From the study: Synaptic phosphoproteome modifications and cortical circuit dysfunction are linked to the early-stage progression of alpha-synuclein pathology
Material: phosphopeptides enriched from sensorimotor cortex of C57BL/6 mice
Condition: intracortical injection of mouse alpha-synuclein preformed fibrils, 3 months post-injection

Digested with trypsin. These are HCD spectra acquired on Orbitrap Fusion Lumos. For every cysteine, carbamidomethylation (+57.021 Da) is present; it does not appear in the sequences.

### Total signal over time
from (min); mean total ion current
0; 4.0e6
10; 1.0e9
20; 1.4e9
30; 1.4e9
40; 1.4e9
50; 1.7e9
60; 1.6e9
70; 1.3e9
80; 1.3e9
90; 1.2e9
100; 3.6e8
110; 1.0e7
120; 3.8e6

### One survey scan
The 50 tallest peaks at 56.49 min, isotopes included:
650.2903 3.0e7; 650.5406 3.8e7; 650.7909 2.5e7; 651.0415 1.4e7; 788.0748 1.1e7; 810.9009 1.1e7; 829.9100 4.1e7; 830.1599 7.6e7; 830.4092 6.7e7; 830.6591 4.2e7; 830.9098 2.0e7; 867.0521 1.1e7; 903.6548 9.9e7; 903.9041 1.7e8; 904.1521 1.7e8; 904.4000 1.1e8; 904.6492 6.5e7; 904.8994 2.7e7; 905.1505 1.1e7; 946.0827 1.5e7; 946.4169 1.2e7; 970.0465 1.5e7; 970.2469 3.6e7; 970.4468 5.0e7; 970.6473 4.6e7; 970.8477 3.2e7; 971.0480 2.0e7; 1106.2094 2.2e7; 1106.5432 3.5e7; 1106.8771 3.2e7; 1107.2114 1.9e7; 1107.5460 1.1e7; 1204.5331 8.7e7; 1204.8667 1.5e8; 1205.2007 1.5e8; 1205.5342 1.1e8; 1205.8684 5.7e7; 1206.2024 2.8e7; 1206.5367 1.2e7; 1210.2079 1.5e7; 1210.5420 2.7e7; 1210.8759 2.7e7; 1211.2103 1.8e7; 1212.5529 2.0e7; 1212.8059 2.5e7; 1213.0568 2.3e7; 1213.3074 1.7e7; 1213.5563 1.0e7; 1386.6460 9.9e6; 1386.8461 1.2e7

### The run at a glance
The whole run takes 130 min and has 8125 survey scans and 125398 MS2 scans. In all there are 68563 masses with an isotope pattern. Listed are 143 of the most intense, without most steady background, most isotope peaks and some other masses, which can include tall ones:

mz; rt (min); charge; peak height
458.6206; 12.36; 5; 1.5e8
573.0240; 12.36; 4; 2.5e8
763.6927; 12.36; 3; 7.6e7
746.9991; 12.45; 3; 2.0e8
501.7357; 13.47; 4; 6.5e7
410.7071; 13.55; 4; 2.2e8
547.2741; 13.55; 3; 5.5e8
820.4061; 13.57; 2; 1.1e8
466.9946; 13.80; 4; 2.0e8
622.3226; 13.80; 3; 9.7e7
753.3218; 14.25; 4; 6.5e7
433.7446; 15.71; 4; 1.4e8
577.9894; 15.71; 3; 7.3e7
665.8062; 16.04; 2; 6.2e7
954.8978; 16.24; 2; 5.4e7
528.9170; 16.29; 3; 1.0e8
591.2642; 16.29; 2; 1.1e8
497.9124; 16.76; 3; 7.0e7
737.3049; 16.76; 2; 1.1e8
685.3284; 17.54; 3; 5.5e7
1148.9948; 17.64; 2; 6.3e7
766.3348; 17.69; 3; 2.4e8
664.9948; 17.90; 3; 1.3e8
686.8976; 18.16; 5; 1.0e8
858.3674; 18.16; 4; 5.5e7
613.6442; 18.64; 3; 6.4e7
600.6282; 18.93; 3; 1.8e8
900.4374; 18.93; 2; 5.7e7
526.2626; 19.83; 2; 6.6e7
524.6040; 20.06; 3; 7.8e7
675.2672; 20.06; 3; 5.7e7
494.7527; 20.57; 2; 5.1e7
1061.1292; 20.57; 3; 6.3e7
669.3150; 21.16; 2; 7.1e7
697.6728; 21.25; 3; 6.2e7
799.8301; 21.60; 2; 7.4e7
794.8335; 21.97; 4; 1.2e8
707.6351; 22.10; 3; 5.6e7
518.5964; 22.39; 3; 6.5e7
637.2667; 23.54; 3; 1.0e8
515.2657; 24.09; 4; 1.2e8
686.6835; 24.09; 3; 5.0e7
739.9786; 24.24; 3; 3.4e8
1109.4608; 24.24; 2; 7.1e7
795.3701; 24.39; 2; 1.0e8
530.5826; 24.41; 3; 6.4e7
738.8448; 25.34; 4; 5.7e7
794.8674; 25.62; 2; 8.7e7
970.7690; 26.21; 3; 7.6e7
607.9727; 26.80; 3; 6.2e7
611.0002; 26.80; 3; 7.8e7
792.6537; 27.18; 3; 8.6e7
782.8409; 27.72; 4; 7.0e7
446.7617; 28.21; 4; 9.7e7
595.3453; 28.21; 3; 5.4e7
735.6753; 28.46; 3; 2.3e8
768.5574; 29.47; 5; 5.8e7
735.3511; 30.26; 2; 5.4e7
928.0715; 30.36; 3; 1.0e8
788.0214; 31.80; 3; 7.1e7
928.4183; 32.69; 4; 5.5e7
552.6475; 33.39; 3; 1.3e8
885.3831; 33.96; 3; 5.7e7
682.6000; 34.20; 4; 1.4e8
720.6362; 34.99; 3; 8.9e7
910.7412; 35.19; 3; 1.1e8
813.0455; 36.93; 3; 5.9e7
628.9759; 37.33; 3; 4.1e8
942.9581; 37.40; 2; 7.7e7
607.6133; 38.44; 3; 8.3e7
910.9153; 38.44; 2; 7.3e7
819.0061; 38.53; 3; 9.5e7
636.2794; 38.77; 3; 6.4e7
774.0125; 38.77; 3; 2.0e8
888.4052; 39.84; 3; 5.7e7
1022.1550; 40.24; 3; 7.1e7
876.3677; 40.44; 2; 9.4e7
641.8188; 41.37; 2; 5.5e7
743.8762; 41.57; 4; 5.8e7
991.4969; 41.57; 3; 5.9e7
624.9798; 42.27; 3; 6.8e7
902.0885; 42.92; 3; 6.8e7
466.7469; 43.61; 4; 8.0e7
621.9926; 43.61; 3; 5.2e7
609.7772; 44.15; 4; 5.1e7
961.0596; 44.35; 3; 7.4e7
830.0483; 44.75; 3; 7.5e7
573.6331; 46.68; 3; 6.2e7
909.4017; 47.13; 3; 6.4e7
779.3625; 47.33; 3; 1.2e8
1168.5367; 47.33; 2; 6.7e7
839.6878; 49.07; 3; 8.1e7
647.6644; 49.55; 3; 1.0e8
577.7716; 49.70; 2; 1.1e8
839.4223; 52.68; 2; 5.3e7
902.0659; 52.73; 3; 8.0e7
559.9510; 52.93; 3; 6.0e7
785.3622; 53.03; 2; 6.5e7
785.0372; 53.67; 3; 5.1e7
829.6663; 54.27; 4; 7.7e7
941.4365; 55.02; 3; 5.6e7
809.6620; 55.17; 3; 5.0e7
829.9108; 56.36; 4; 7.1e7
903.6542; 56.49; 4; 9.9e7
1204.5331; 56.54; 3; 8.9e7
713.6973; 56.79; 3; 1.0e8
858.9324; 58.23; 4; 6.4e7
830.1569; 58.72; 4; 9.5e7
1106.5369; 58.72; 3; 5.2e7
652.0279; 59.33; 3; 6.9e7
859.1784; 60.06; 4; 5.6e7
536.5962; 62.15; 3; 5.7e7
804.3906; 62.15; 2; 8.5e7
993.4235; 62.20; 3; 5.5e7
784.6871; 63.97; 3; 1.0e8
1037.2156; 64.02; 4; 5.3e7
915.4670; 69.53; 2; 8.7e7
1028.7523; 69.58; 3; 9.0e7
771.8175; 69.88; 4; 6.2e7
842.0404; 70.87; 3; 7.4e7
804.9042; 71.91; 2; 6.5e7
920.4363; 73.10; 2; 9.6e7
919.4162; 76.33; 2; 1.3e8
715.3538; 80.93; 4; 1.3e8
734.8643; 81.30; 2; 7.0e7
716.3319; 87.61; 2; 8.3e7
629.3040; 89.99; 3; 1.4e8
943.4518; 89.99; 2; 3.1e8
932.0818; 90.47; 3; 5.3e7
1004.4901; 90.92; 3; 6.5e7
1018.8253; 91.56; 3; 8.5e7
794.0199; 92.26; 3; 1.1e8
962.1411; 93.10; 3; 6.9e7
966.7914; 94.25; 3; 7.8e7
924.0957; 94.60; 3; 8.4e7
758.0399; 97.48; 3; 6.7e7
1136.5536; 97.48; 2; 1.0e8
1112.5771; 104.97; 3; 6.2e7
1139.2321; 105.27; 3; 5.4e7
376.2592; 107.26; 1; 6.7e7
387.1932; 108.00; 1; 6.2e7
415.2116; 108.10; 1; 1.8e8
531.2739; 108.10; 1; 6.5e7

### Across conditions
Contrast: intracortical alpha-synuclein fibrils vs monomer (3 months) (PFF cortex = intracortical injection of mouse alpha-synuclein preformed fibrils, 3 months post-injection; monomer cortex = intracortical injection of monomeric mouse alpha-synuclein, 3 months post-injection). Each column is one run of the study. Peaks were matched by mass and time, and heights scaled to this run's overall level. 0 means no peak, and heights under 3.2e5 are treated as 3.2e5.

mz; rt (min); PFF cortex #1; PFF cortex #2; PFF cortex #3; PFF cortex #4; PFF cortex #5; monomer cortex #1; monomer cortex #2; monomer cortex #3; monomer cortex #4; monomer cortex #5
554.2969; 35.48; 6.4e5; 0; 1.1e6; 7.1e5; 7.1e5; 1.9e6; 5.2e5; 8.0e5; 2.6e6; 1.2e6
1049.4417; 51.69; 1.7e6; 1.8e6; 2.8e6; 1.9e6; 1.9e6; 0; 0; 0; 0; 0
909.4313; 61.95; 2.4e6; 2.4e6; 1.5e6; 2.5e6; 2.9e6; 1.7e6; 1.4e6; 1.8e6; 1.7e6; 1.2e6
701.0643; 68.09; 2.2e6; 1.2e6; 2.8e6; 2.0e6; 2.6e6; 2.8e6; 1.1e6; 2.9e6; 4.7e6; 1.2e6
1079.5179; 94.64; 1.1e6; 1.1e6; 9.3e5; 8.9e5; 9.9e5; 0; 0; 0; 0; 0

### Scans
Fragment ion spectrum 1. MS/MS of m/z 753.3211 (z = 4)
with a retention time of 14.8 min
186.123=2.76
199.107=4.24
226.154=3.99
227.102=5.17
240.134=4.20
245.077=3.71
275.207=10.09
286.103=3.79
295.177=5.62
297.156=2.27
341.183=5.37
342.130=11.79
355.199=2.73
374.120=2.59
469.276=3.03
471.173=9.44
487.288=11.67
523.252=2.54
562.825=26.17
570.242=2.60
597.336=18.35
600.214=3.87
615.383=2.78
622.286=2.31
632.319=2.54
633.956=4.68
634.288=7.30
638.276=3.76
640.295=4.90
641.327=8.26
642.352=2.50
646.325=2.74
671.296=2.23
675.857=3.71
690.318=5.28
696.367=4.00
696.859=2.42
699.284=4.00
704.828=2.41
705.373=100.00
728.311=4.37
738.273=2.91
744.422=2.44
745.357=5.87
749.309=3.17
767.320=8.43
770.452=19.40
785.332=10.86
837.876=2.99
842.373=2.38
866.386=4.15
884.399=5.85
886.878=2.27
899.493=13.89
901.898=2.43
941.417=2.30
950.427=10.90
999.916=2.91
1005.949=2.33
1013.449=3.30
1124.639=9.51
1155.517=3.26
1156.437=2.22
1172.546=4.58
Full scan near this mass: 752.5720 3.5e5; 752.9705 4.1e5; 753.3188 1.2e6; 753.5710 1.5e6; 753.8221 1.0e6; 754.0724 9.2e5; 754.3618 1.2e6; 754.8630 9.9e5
Putative IDs:
1. EGKPEDEVEPEDEEKS(+79.97)DEDEKPDKK	strong
Source protein: Transcription elongation factor A protein-like 3 (Tceal3, Q8R0A5)
Peak annotations:
  275.207 y2
  297.156 b3-H2O
  341.183 internal KPD
  342.130 internal PED
  355.199 internal KPE
  374.120 internal EDE
  469.276 y4-H2O
  471.173 internal PEDE
  487.288 y4
  523.252 b5-H2O
  570.242 internal PEDEV
  600.214 internal PEDEE
  615.383 y5
  638.276 b6-H2O
  699.284 internal PEDEVE
  728.311 internal PEDEEK
  744.422 y6
  767.320 b7-H2O
  785.332 b7
  866.386 b8-H2O
  884.399 b8
  901.898 y15-H3PO4++
  950.427 y16-H3PO4++
  1013.449 b9
  1172.546 y10-H3PO4

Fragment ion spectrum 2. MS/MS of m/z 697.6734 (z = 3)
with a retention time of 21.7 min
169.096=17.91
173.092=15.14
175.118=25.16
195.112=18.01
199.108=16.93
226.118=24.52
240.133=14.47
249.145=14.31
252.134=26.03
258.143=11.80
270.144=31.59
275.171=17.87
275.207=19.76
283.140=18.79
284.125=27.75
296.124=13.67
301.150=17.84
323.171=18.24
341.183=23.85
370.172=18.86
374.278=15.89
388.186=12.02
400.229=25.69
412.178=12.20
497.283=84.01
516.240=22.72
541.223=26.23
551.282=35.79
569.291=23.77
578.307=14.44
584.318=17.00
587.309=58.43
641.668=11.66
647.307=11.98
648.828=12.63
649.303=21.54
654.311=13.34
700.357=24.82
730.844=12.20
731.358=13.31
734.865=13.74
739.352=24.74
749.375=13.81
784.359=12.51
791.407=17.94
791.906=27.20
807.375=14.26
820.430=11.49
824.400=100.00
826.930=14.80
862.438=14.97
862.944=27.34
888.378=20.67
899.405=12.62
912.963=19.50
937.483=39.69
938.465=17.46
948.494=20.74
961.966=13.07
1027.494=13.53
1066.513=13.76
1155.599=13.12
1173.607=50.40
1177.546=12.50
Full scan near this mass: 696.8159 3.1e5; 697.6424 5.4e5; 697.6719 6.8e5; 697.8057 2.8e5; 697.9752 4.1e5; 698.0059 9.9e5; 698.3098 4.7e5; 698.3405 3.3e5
Putative IDs:
1. APTAALS(+79.97)PEPQDSKEDVKK	very strong
Source protein: Scaffold attachment factor B1 (Safb, D3YXK2) (or a close relative)
Peak annotations:
  169.096 b2
  252.134 b3-H2O
  270.144 b3
  275.207 y2
  323.171 b4-H2O
  341.183 b4
  374.278 y3
  578.307 y10-H2O++
  587.309 y10++
  700.357 y12++
  734.865 y13-H3PO4++
  791.407 y14-H3PO4++
  791.906 y14-H3PO4++ 13C
  820.430 b9-H3PO4
  826.930 y15-H3PO4++
  862.438 y16-H3PO4++
  862.944 y16-H3PO4++ 13C
  912.963 y17-H3PO4++
  948.494 y8
  961.966 y17++
  1155.599 y10-H2O
  1173.607 y10

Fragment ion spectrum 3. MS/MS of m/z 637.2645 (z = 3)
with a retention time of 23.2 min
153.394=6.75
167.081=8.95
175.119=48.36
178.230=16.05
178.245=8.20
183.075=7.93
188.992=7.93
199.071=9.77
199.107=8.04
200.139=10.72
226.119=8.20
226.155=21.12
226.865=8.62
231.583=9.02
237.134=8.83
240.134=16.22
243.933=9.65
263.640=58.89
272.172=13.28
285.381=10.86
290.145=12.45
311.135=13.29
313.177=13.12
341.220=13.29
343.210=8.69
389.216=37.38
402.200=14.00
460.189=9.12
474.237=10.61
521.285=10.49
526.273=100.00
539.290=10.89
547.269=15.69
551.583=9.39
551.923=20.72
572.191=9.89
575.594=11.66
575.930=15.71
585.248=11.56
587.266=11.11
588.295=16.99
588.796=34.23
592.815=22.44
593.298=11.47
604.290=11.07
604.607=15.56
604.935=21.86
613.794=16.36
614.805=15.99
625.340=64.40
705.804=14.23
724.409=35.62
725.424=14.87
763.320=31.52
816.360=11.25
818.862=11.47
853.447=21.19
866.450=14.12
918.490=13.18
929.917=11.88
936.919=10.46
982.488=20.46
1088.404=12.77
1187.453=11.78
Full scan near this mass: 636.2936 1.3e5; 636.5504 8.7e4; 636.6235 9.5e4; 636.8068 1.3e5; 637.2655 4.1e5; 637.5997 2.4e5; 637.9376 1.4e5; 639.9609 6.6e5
Putative IDs:
1. SAKDS(+79.97)DDEEEVVHVDR	very strong
Source protein: Syntaxin-1B (Stx1b, P61264)
Peak annotations:
  175.119 y1
  200.139 internal AK
  237.134 internal VH
  263.640 y4++
  290.145 y2
  313.177 y5++
  389.216 y3
  402.200 b4
  526.273 y4
  547.269 y9-H2O++
  604.607 p-H3PO4+++
  613.794 y10++
  625.340 y5
  705.804 y12-H3PO4++
  724.409 y6
  763.320 y13-H3PO4++
  853.447 y7
  982.488 y8
  1088.404 b10-H3PO4
  1187.453 b11-H3PO4

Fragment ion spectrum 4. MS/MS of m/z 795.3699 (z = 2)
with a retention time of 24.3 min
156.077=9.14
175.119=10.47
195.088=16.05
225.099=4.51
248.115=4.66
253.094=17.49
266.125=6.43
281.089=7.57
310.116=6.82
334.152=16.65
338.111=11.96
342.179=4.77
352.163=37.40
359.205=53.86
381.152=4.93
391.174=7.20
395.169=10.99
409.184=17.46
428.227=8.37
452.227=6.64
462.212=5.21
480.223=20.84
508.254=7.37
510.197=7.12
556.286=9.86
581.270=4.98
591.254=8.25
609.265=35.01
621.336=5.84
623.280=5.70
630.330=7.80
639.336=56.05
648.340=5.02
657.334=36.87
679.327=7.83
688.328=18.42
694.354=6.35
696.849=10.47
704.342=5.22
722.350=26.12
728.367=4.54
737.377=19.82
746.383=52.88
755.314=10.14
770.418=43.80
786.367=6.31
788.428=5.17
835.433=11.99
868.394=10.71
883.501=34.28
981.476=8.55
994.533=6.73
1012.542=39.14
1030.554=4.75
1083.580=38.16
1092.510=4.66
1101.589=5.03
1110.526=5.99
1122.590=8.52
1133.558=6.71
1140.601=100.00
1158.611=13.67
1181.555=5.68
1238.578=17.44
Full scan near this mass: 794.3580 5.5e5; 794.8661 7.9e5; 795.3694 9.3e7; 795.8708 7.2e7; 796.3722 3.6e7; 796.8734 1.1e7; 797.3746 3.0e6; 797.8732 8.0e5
Putative IDs:
1. VDHGAEIITQS(+79.97)PSR	very strong
Source protein: Microtubule-associated protein 2 (Map2, P20357)
Peak annotations:
  175.119 y1
  195.088 internal HG
  225.099 internal DH-CO
  253.094 internal DH
  266.125 internal HGA
  310.116 internal DHG
  334.152 b3-H2O
  342.179 y3-NH3
  352.163 b3
  359.205 y3
  381.152 internal DHGA
  391.174 b4-H2O
  395.169 internal HGAE
  409.184 b4
  428.227 y4-H3PO4
  452.227 a5
  462.212 b5-H2O
  480.223 b5
  510.197 internal ITQS(+79.97)
  556.286 y5-H3PO4
  581.270 a6
  591.254 b6-H2O
  609.265 b6
  639.336 y12-H3PO4++
  657.334 y6-H3PO4
  679.327 y12-H2O++
  688.328 y12++
  694.354 a7
  696.849 y13-H3PO4++
  704.342 b7-H2O
  722.350 b7
  746.383 p-H3PO4++
  755.314 y6
  770.418 y7-H3PO4
  786.367 p-H2O++
  835.433 b8
  868.394 y7
  883.501 y8-H3PO4
  981.476 y8
  1012.542 y9-H3PO4
  1083.580 y10-H3PO4
  1092.510 y9-H2O
  1110.526 y9
  1133.558 b11-H3PO4
  1140.601 y11-H3PO4
  1181.555 y10
  1238.578 y11

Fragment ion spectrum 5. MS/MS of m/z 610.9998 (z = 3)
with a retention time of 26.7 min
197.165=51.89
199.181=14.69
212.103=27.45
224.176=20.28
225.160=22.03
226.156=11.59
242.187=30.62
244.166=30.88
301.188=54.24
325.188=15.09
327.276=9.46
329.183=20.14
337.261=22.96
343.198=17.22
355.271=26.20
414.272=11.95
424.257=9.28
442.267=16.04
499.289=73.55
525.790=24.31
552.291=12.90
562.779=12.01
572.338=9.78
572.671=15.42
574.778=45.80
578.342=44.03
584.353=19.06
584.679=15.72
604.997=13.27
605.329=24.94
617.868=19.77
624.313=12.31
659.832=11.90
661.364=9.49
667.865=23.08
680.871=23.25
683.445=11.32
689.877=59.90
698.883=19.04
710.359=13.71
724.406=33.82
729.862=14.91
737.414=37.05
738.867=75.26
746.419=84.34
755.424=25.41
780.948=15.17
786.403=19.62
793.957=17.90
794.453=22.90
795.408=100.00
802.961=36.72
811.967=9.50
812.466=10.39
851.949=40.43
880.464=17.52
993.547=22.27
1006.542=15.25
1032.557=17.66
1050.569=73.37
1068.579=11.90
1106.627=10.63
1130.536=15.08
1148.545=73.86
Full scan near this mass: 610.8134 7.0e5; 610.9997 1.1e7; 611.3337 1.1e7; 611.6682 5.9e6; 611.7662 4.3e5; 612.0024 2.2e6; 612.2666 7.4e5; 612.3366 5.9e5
Putative IDs:
1. KLIGTAVPQRTS(+79.97)PTGPK	strong
2. KLIGTAVPQRT(+79.97)SPTGPK	very weak
Source protein: Microtubule-associated protein RP/EB family member 3 (Mapre3, Q6PER3)
Peak annotations, assuming the first:
  224.176 b2-H2O
  225.160 b2-NH3
  226.156 y2-H2O
  242.187 b2
  244.166 y2
  301.188 y3
  325.188 internal VPQ
  327.276 a3
  329.183 internal GTAV
  337.261 b3-H2O
  343.198 internal IGTA
  355.271 b3
  499.289 y5
  525.790 y10-H3PO4++
  574.778 y10++
  578.342 p-H3PO4+++
  604.997 p-H2O+++
  605.329 p-NH3+++
  617.868 b12-H3PO4++
  624.313 y11++
  659.832 y12++
  661.364 y13-H3PO4++
  683.445 b7
  689.877 y14-H3PO4++
  710.359 y13++
  729.862 y14-H2O++
  738.867 y14++
  746.419 y15-H3PO4++
  786.403 y15-H2O++
  793.957 b16-H3PO4++
  794.453 b16-H3PO4++ 13C
  795.408 y15++
  802.961 y16-H3PO4++
  851.949 y16++
  1050.569 y10-H3PO4
  1130.536 y10-H2O
  1148.545 y10

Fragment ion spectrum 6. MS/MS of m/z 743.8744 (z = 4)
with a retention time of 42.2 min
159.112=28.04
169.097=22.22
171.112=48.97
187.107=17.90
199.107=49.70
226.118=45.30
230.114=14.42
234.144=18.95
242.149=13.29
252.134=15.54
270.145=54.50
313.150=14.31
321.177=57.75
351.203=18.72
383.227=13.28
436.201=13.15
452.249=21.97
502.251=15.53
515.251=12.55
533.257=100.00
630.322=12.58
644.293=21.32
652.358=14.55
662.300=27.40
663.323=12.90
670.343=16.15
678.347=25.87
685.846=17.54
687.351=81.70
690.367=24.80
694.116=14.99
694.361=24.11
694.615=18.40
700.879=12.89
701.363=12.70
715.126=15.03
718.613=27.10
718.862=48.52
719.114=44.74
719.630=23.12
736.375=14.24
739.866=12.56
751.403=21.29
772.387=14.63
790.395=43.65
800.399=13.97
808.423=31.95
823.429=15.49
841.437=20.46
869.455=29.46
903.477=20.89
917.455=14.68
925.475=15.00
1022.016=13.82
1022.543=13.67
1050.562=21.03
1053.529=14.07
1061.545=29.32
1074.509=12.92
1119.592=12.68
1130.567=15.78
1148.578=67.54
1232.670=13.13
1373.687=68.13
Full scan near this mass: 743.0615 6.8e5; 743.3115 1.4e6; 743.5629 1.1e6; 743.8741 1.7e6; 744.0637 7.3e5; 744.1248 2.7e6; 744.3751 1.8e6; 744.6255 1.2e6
Putative IDs:
1. TPALS(+79.97)PQRPLTTQQPQSGTLKEPDSSK	moderate
2. TPALSPQRPLT(+79.97)TQQPQSGTLKEPDSSK	very weak
3. TPALSPQRPLTT(+79.97)QQPQSGTLKEPDSSK	very weak
Source protein: Synapsin-2 (Syn2, Q64332)
Peak annotations, assuming the first:
  169.097 internal PA
  171.112 a2
  199.107 b2
  226.118 internal PQ
  230.114 internal TQ
  234.144 y2
  242.149 a3
  252.134 b3-H2O
  270.145 b3
  313.150 internal PQS
  321.177 y3
  383.227 b4
  436.201 y4
  452.249 y8++
  515.251 y5-H2O
  533.257 y5
  644.293 y6-H2O
  662.300 y6
  678.347 y13-H2O++
  687.351 y13++
  718.613 y26++++
  718.862 y26++++ 13C
  719.114 y26++++ 13C2
  736.375 b13++
  751.403 b14-H3PO4++
  772.387 y7-H2O
  790.395 y7
  800.399 b14++
  808.423 y22+++
  903.477 y8
  1061.545 y10
  1130.567 y11-H2O
  1148.578 y11
  1373.687 y13

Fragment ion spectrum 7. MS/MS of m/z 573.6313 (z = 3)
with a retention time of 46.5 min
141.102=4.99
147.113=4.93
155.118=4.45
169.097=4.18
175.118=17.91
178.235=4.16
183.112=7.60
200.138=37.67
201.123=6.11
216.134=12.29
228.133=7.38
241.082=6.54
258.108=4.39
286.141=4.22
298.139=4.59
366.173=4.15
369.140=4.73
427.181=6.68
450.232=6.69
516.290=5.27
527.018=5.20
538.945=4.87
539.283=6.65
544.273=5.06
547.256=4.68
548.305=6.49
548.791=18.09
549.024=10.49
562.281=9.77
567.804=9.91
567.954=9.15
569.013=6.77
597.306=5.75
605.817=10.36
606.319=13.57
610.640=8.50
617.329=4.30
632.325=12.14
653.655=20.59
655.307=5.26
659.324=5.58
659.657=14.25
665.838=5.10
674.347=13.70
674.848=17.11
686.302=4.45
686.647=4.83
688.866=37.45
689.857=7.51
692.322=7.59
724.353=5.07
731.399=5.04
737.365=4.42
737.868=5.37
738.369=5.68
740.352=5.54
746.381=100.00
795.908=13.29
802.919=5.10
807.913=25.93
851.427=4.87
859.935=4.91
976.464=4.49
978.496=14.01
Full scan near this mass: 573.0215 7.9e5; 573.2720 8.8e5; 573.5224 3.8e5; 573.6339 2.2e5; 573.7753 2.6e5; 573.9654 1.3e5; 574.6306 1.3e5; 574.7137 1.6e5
Putative IDs:
1. NLDIERPTYTNLNR	very strong
Source protein: Tubulin alpha-1B chain (Tuba1b, P05213) (or a close relative)
Peak annotations:
  175.118 y1
  200.138 a2
  228.133 b2
  516.290 y4
  567.804 y9++
  567.954 p-NH3+++
  617.329 y5
  632.325 y10++
  659.324 b11++
  688.866 y11++
  724.353 b6-NH3
  737.365 y12-H2O++
  737.868 y12-NH3++
  738.369 y12-NH3++ 13C
  746.381 y12++
  802.919 y13++
  978.496 y8

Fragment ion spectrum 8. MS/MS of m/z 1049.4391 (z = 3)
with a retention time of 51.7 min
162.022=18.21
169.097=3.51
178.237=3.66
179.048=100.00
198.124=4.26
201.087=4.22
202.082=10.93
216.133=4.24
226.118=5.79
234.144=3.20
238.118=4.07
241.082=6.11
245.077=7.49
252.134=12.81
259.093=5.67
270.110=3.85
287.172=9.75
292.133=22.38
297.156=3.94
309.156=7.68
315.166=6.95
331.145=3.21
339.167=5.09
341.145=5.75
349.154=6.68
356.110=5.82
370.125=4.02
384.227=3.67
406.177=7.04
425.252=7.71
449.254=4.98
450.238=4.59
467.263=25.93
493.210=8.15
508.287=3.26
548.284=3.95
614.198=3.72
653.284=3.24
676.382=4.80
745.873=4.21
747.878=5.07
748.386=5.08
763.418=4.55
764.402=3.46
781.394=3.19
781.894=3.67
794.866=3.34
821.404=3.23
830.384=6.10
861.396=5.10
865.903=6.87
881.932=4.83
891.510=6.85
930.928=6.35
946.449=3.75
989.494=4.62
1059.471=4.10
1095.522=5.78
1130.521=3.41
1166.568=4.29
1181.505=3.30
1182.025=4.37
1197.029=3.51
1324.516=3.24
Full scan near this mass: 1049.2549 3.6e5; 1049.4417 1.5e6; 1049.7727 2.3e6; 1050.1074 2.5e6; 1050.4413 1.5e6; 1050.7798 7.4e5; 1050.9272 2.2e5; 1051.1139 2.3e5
Putative IDs:
1. KSPAT(+79.97)PQAKPDGAAGMAAEEEEDEYSGGLC	strong
2. KS(+79.97)PATPQAKPDGAAGMAAEEEEDEYSGGLC	very weak
Source protein: Gamma-soluble NSF attachment protein (Napg, Q9CWZ7)
Peak annotations, assuming the first:
  169.097 internal PA
  179.048 y1
  198.124 b2-H2O
  201.087 internal AE
  202.082 internal SGG
  216.133 b2
  226.118 internal PQ
  241.082 internal EE-H2O
  245.077 internal ED
  259.093 internal EE
  270.110 internal PDG
  292.133 y2
  297.156 internal PQA
  315.166 internal SGGL
  331.145 y3-H2O
  341.145 internal PDGA
  349.154 y3
  384.227 b4
  406.177 y4
  425.252 internal PQAK
  467.263 b5-H3PO4
  493.210 y5
  745.873 b16-H3PO4++
  763.418 b8-H3PO4
  781.394 b17-H3PO4++
  781.894 b17-H3PO4++ 13C
  794.866 b16++
  830.384 b17++
  861.396 b8
  865.903 b18++
  891.510 b9-H3PO4
  989.494 b9
  1059.471 b21++
  1181.505 b23++
  1197.029 b24-H3PO4++

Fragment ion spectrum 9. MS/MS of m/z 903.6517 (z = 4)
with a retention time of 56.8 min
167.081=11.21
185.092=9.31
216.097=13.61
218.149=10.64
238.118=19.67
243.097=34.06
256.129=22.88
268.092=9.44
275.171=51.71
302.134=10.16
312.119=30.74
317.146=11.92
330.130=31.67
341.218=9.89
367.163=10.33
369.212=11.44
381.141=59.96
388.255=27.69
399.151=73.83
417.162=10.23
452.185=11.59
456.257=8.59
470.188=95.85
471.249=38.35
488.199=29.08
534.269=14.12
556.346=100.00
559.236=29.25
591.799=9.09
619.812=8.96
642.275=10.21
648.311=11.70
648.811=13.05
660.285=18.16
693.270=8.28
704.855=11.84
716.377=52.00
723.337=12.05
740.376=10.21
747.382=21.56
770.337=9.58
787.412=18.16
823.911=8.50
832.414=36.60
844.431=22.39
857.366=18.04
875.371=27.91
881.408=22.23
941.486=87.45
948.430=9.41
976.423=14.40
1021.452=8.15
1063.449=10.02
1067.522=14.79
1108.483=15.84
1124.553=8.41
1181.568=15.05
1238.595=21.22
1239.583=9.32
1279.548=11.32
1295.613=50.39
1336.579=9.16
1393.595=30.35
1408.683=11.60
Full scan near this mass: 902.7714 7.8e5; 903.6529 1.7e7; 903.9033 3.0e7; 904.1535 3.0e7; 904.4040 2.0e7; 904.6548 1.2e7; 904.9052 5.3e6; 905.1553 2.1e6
Putative IDs:
1. (+42.01)-AESSAATQSPSVSSSSSGAEPSALGGGGGS(+79.97)PGACPALGAK	very strong
Source protein: Reticulon-3 (Rtn3, Q9ES97)
Peak annotations:
  167.081 internal SP-H2O
  185.092 internal SP
  216.097 internal QS
  218.149 y2
  238.118 internal PSA-H2O
  243.097 b2
  256.129 internal PSA
  275.171 y3
  302.134 a3
  312.119 b3-H2O
  317.146 internal TQS
  330.130 b3
  369.212 internal PSAL
  388.255 y4
  399.151 b4-H2O
  417.162 b4
  470.188 b5-H2O
  471.249 y10++
  488.199 b5
  534.269 y12-H3PO4++
  556.346 y6
  559.236 b6
  642.275 b7-H2O
  648.311 y16-H3PO4++
  648.811 y16-H3PO4++ 13C
  660.285 b7
  704.855 y17-H3PO4++
  716.377 y7
  740.376 y18-H3PO4++
  770.337 b8-H2O
  787.412 y8
  832.414 y20-H3PO4++
  844.431 y9
  857.366 b9-H2O
  875.371 b9
  881.408 y20++
  941.486 y10
  1067.522 y12-H3PO4
  1108.483 y11
  1124.553 y13-H3PO4
  1181.568 y14-H3PO4
  1238.595 y15-H3PO4
  1279.548 y14
  1295.613 y16-H3PO4
  1336.579 y15
  1393.595 y16

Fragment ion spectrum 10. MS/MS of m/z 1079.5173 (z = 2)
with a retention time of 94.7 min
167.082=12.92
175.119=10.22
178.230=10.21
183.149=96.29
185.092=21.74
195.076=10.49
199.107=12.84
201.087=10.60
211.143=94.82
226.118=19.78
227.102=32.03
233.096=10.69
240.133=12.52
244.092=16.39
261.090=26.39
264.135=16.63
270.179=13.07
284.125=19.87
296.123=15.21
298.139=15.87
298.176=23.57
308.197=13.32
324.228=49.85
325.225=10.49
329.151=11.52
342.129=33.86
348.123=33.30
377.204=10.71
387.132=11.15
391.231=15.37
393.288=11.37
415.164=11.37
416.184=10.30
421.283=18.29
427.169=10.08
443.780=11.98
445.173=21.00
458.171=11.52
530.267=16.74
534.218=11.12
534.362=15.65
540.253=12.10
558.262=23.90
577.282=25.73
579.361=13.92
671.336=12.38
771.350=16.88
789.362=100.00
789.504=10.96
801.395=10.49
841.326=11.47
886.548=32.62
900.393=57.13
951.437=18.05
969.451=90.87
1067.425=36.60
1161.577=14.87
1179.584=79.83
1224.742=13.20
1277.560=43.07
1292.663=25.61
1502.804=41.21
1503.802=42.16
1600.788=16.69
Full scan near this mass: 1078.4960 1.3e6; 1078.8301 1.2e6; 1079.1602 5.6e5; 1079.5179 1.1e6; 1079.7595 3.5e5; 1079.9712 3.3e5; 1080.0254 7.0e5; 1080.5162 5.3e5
Putative IDs:
1. MESPIPILPLPT(+79.97)PDAETEK	strong
Source protein: Septin-5 (Septin5, Q9Z2Q6)
Peak annotations:
  233.096 a2
  261.090 b2
  284.125 internal PDA
  298.176 internal SPI
  308.197 internal PIP
  324.228 internal IPI
  348.123 b3
  377.204 y3
  421.283 internal PIPI
  427.169 b4-H2O
  445.173 b4
  530.267 a5
  534.218 y9++
  534.362 internal PIPIL
  540.253 b5-H2O
  558.262 b5
  577.282 y5
  771.350 y7-H2O
  789.362 y7
  969.451 y9-H3PO4
  1067.425 y9
  1179.584 y11-H3PO4
  1277.560 y11
  1292.663 y12-H3PO4
  1502.804 y14-H3PO4
  1503.802 y14-H3PO4 13C
  1600.788 y14

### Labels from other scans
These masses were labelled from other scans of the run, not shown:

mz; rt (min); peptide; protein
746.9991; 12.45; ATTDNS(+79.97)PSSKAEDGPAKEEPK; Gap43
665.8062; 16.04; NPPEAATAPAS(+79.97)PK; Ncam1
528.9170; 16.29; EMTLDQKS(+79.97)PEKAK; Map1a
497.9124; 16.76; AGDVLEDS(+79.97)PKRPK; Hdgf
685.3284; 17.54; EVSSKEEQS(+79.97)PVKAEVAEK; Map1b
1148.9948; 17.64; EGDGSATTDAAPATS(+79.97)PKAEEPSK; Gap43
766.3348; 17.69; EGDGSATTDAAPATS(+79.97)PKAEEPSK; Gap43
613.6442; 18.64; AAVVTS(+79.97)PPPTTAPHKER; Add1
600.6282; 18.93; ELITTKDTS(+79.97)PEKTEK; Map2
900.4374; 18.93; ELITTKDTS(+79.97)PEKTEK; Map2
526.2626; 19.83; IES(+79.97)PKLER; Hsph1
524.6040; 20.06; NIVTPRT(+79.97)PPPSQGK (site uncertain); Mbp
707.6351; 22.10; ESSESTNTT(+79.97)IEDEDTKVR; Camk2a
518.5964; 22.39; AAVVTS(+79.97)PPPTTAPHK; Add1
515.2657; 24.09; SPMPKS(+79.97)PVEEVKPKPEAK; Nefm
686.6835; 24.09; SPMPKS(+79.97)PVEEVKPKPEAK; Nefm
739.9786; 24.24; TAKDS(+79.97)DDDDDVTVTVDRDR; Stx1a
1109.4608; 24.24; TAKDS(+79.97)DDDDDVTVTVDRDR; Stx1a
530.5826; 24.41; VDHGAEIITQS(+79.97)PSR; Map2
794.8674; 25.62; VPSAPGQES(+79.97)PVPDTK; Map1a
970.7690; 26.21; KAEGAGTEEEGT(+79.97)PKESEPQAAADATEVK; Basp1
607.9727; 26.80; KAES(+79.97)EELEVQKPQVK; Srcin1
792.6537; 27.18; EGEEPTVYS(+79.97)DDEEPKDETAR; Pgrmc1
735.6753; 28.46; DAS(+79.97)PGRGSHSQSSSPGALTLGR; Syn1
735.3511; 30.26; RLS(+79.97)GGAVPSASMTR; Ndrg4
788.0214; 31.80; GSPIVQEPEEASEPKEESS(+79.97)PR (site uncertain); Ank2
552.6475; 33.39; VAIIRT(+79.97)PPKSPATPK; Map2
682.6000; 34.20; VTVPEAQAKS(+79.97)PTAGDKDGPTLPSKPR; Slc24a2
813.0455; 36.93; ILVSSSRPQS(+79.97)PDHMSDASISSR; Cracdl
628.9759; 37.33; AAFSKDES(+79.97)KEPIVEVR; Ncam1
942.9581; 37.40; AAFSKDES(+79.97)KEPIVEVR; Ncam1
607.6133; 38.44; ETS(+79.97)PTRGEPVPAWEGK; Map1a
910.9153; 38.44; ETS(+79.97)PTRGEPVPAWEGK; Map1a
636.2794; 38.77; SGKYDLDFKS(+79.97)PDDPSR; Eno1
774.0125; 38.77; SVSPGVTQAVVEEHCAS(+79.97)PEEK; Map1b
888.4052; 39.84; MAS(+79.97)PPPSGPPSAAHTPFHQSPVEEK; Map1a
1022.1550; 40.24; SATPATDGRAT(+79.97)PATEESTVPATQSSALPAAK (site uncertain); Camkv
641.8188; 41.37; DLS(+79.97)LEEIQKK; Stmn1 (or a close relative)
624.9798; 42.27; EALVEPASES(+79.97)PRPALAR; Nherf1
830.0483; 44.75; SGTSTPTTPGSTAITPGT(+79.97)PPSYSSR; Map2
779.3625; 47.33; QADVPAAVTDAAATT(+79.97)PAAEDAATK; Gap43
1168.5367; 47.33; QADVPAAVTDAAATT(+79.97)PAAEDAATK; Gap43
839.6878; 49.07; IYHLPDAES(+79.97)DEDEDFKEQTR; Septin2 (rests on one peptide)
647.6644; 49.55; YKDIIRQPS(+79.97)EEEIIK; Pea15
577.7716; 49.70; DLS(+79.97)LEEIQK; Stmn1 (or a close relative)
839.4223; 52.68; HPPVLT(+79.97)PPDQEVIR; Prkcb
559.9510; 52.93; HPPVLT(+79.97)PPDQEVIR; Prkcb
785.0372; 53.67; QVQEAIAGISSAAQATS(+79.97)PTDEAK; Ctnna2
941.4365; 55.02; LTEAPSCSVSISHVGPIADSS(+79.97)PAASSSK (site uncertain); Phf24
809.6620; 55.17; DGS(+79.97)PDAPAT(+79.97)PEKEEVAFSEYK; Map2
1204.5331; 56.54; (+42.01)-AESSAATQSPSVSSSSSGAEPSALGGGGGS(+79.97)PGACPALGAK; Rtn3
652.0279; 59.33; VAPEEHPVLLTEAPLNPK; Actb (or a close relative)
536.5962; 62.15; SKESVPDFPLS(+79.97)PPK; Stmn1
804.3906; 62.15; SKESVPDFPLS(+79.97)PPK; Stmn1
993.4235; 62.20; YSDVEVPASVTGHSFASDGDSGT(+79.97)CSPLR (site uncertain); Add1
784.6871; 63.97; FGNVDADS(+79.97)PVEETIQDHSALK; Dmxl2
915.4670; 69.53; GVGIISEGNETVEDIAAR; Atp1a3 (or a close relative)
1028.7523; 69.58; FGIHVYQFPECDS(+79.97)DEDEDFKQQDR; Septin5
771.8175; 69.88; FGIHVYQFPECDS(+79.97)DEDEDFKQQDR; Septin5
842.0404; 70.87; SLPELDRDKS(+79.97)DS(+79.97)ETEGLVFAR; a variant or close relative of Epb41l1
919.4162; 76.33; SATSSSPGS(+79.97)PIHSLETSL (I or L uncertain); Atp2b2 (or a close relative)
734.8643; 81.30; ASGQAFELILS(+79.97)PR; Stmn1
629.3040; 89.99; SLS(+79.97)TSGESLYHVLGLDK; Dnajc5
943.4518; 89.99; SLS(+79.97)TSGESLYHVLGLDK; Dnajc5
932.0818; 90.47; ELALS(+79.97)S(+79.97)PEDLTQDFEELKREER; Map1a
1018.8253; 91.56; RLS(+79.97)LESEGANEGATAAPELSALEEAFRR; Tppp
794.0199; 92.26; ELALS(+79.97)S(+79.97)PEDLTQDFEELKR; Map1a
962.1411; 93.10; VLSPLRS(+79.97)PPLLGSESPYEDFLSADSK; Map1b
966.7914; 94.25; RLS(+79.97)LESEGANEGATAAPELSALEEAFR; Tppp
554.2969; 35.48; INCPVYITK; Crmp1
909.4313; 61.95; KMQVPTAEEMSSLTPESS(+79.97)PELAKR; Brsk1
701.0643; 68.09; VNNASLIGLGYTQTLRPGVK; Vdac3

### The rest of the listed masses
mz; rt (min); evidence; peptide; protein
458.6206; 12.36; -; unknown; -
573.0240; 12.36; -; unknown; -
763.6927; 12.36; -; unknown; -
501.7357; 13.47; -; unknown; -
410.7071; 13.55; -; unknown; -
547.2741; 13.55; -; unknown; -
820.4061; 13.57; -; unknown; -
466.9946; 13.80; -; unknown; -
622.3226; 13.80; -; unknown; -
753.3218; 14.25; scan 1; EGKPEDEVEPEDEEKS(+79.97)DEDEKPDKK; Tceal3
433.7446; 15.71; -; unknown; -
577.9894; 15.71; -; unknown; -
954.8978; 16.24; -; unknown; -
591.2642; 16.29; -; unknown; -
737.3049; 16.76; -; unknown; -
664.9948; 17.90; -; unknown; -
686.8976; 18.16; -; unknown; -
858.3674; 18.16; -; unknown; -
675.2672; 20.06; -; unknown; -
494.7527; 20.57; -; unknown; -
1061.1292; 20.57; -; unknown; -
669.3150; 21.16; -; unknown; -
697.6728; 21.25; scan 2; APTAALS(+79.97)PEPQDSKEDVKK; Safb (or a close relative)
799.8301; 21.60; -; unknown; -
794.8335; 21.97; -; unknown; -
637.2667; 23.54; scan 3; SAKDS(+79.97)DDEEEVVHVDR; Stx1b
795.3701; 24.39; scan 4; VDHGAEIITQS(+79.97)PSR; Map2
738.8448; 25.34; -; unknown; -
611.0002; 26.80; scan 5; KLIGTAVPQRTS(+79.97)PTGPK (site uncertain); Mapre3
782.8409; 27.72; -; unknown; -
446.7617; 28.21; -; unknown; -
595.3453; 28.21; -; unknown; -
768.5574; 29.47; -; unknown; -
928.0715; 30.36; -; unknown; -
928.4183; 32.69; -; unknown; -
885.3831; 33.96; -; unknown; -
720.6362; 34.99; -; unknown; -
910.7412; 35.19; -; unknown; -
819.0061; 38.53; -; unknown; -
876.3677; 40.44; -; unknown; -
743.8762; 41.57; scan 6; TPALS(+79.97)PQRPLTTQQPQSGTLKEPDSSK (site uncertain); Syn2
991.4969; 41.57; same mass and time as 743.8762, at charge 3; TPALS(+79.97)PQRPLTTQQPQSGTLKEPDSSK (site uncertain); Syn2
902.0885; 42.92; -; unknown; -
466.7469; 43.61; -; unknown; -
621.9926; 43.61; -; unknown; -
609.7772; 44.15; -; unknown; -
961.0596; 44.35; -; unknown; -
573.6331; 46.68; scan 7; NLDIERPTYTNLNR; Tuba1b (or a close relative)
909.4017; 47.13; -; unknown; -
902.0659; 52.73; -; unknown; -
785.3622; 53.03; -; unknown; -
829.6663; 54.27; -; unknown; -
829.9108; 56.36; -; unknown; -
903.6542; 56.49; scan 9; (+42.01)-AESSAATQSPSVSSSSSGAEPSALGGGGGS(+79.97)PGACPALGAK; Rtn3
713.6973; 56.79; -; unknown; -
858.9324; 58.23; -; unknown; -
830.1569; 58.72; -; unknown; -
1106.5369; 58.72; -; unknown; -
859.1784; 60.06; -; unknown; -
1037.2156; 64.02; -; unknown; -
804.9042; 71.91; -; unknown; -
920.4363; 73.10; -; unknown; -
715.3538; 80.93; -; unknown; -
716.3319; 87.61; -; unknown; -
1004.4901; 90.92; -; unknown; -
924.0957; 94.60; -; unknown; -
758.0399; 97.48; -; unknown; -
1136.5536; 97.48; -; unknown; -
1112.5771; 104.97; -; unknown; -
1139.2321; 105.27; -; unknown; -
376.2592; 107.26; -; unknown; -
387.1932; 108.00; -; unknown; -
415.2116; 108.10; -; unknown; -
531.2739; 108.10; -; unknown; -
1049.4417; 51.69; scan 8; KSPAT(+79.97)PQAKPDGAAGMAAEEEEDEYSGGLC (site uncertain); Napg
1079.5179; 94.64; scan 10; MESPIPILPLPT(+79.97)PDAETEK; Septin5

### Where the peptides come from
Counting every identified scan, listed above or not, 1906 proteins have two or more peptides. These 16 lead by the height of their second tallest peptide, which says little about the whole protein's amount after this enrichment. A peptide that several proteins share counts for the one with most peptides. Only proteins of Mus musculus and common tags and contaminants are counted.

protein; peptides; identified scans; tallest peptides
Neuromodulin (Gap43, P06837); 14; 71; 2.4e8 2.0e8 1.2e8
Microtubule-associated protein 2 (Map2, P20357); 66; 182; 1.8e8 1.3e8 1.0e8
Microtubule-associated protein 1A (Map1a, Q9QYR6); 93; 286; 1.1e8 1.0e8 8.7e7
Stathmin (Stmn1, P54227); 15; 52; 1.1e8 8.5e7 7.0e7
Tubulin polymerization-promoting protein (Tppp, Q7TQD2); 8; 21; 8.5e7 7.8e7 5.7e6
Microtubule-associated protein 1B (Map1b, P14873); 71; 207; 2.0e8 6.9e7 5.5e7
Alpha-adducin (Add1, Q9QYC0); 27; 81; 6.5e7 6.4e7 5.5e7
Neural cell adhesion molecule 1 (Ncam1, P13595); 31; 67; 4.1e8 6.2e7 1.8e7
Tubulin alpha-1B chain (Tuba1b, P05213) (or a close relative); 29; 174; 6.2e7 5.5e7 3.9e7
Catenin alpha-2 (Ctnna2, Q61301); 15; 29; 5.1e7 4.5e7 9.7e6
Transcription elongation factor A protein-like 3 (Tceal3, Q8R0A5); 10; 30; 6.5e7 4.1e7 3.3e7
SRC kinase signaling inhibitor 1 (Srcin1, Q9QWI6); 37; 91; 6.2e7 3.9e7 1.7e7
Astrocytic phosphoprotein PEA-15 (Pea15, Q62048); 6; 14; 1.0e8 3.9e7 1.9e7
Synapsin-1 (Syn1, O88935); 26; 98; 2.3e8 3.7e7 1.2e7
Tubulin beta-5 chain (Tubb5, P99024); 33; 136; 3.7e7 3.6e7 2.5e7
DnaJ homolog subfamily C member 5 (Dnajc5, P60904); 10; 48; 1.4e8 3.6e7 1.8e6

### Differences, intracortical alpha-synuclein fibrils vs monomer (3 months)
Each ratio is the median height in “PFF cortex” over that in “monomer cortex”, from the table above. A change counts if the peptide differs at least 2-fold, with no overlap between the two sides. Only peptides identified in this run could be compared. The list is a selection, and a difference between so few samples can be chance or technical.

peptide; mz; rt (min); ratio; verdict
KSPAT(+79.97)PQAKPDGAAGMAAEEEEDEYSGGLC of Gamma-soluble NSF attachment protein (Napg, Q9CWZ7); 1049.4417; 51.69; over 5.9; more in PFF cortex, not detected in monomer cortex
MESPIPILPLPT(+79.97)PDAETEK of Septin-5 (Septin5, Q9Z2Q6); 1079.5179; 94.64; over 3.1; more in PFF cortex, not detected in monomer cortex
KMQVPTAEEMSSLTPESS(+79.97)PELAKR of Serine/threonine-protein kinase BRSK1 (Brsk1, Q5RJI5); 909.4313; 61.95; 1.4; not clearly different
VNNASLIGLGYTQTLRPGVK of Non-selective voltage-gated ion channel VDAC3 (Vdac3, Q60931); 701.0643; 68.09; 0.79; not clearly different
INCPVYITK of Dihydropyrimidinase-related protein 1 (Crmp1, P97427); 554.2969; 35.48; 0.59; not clearly different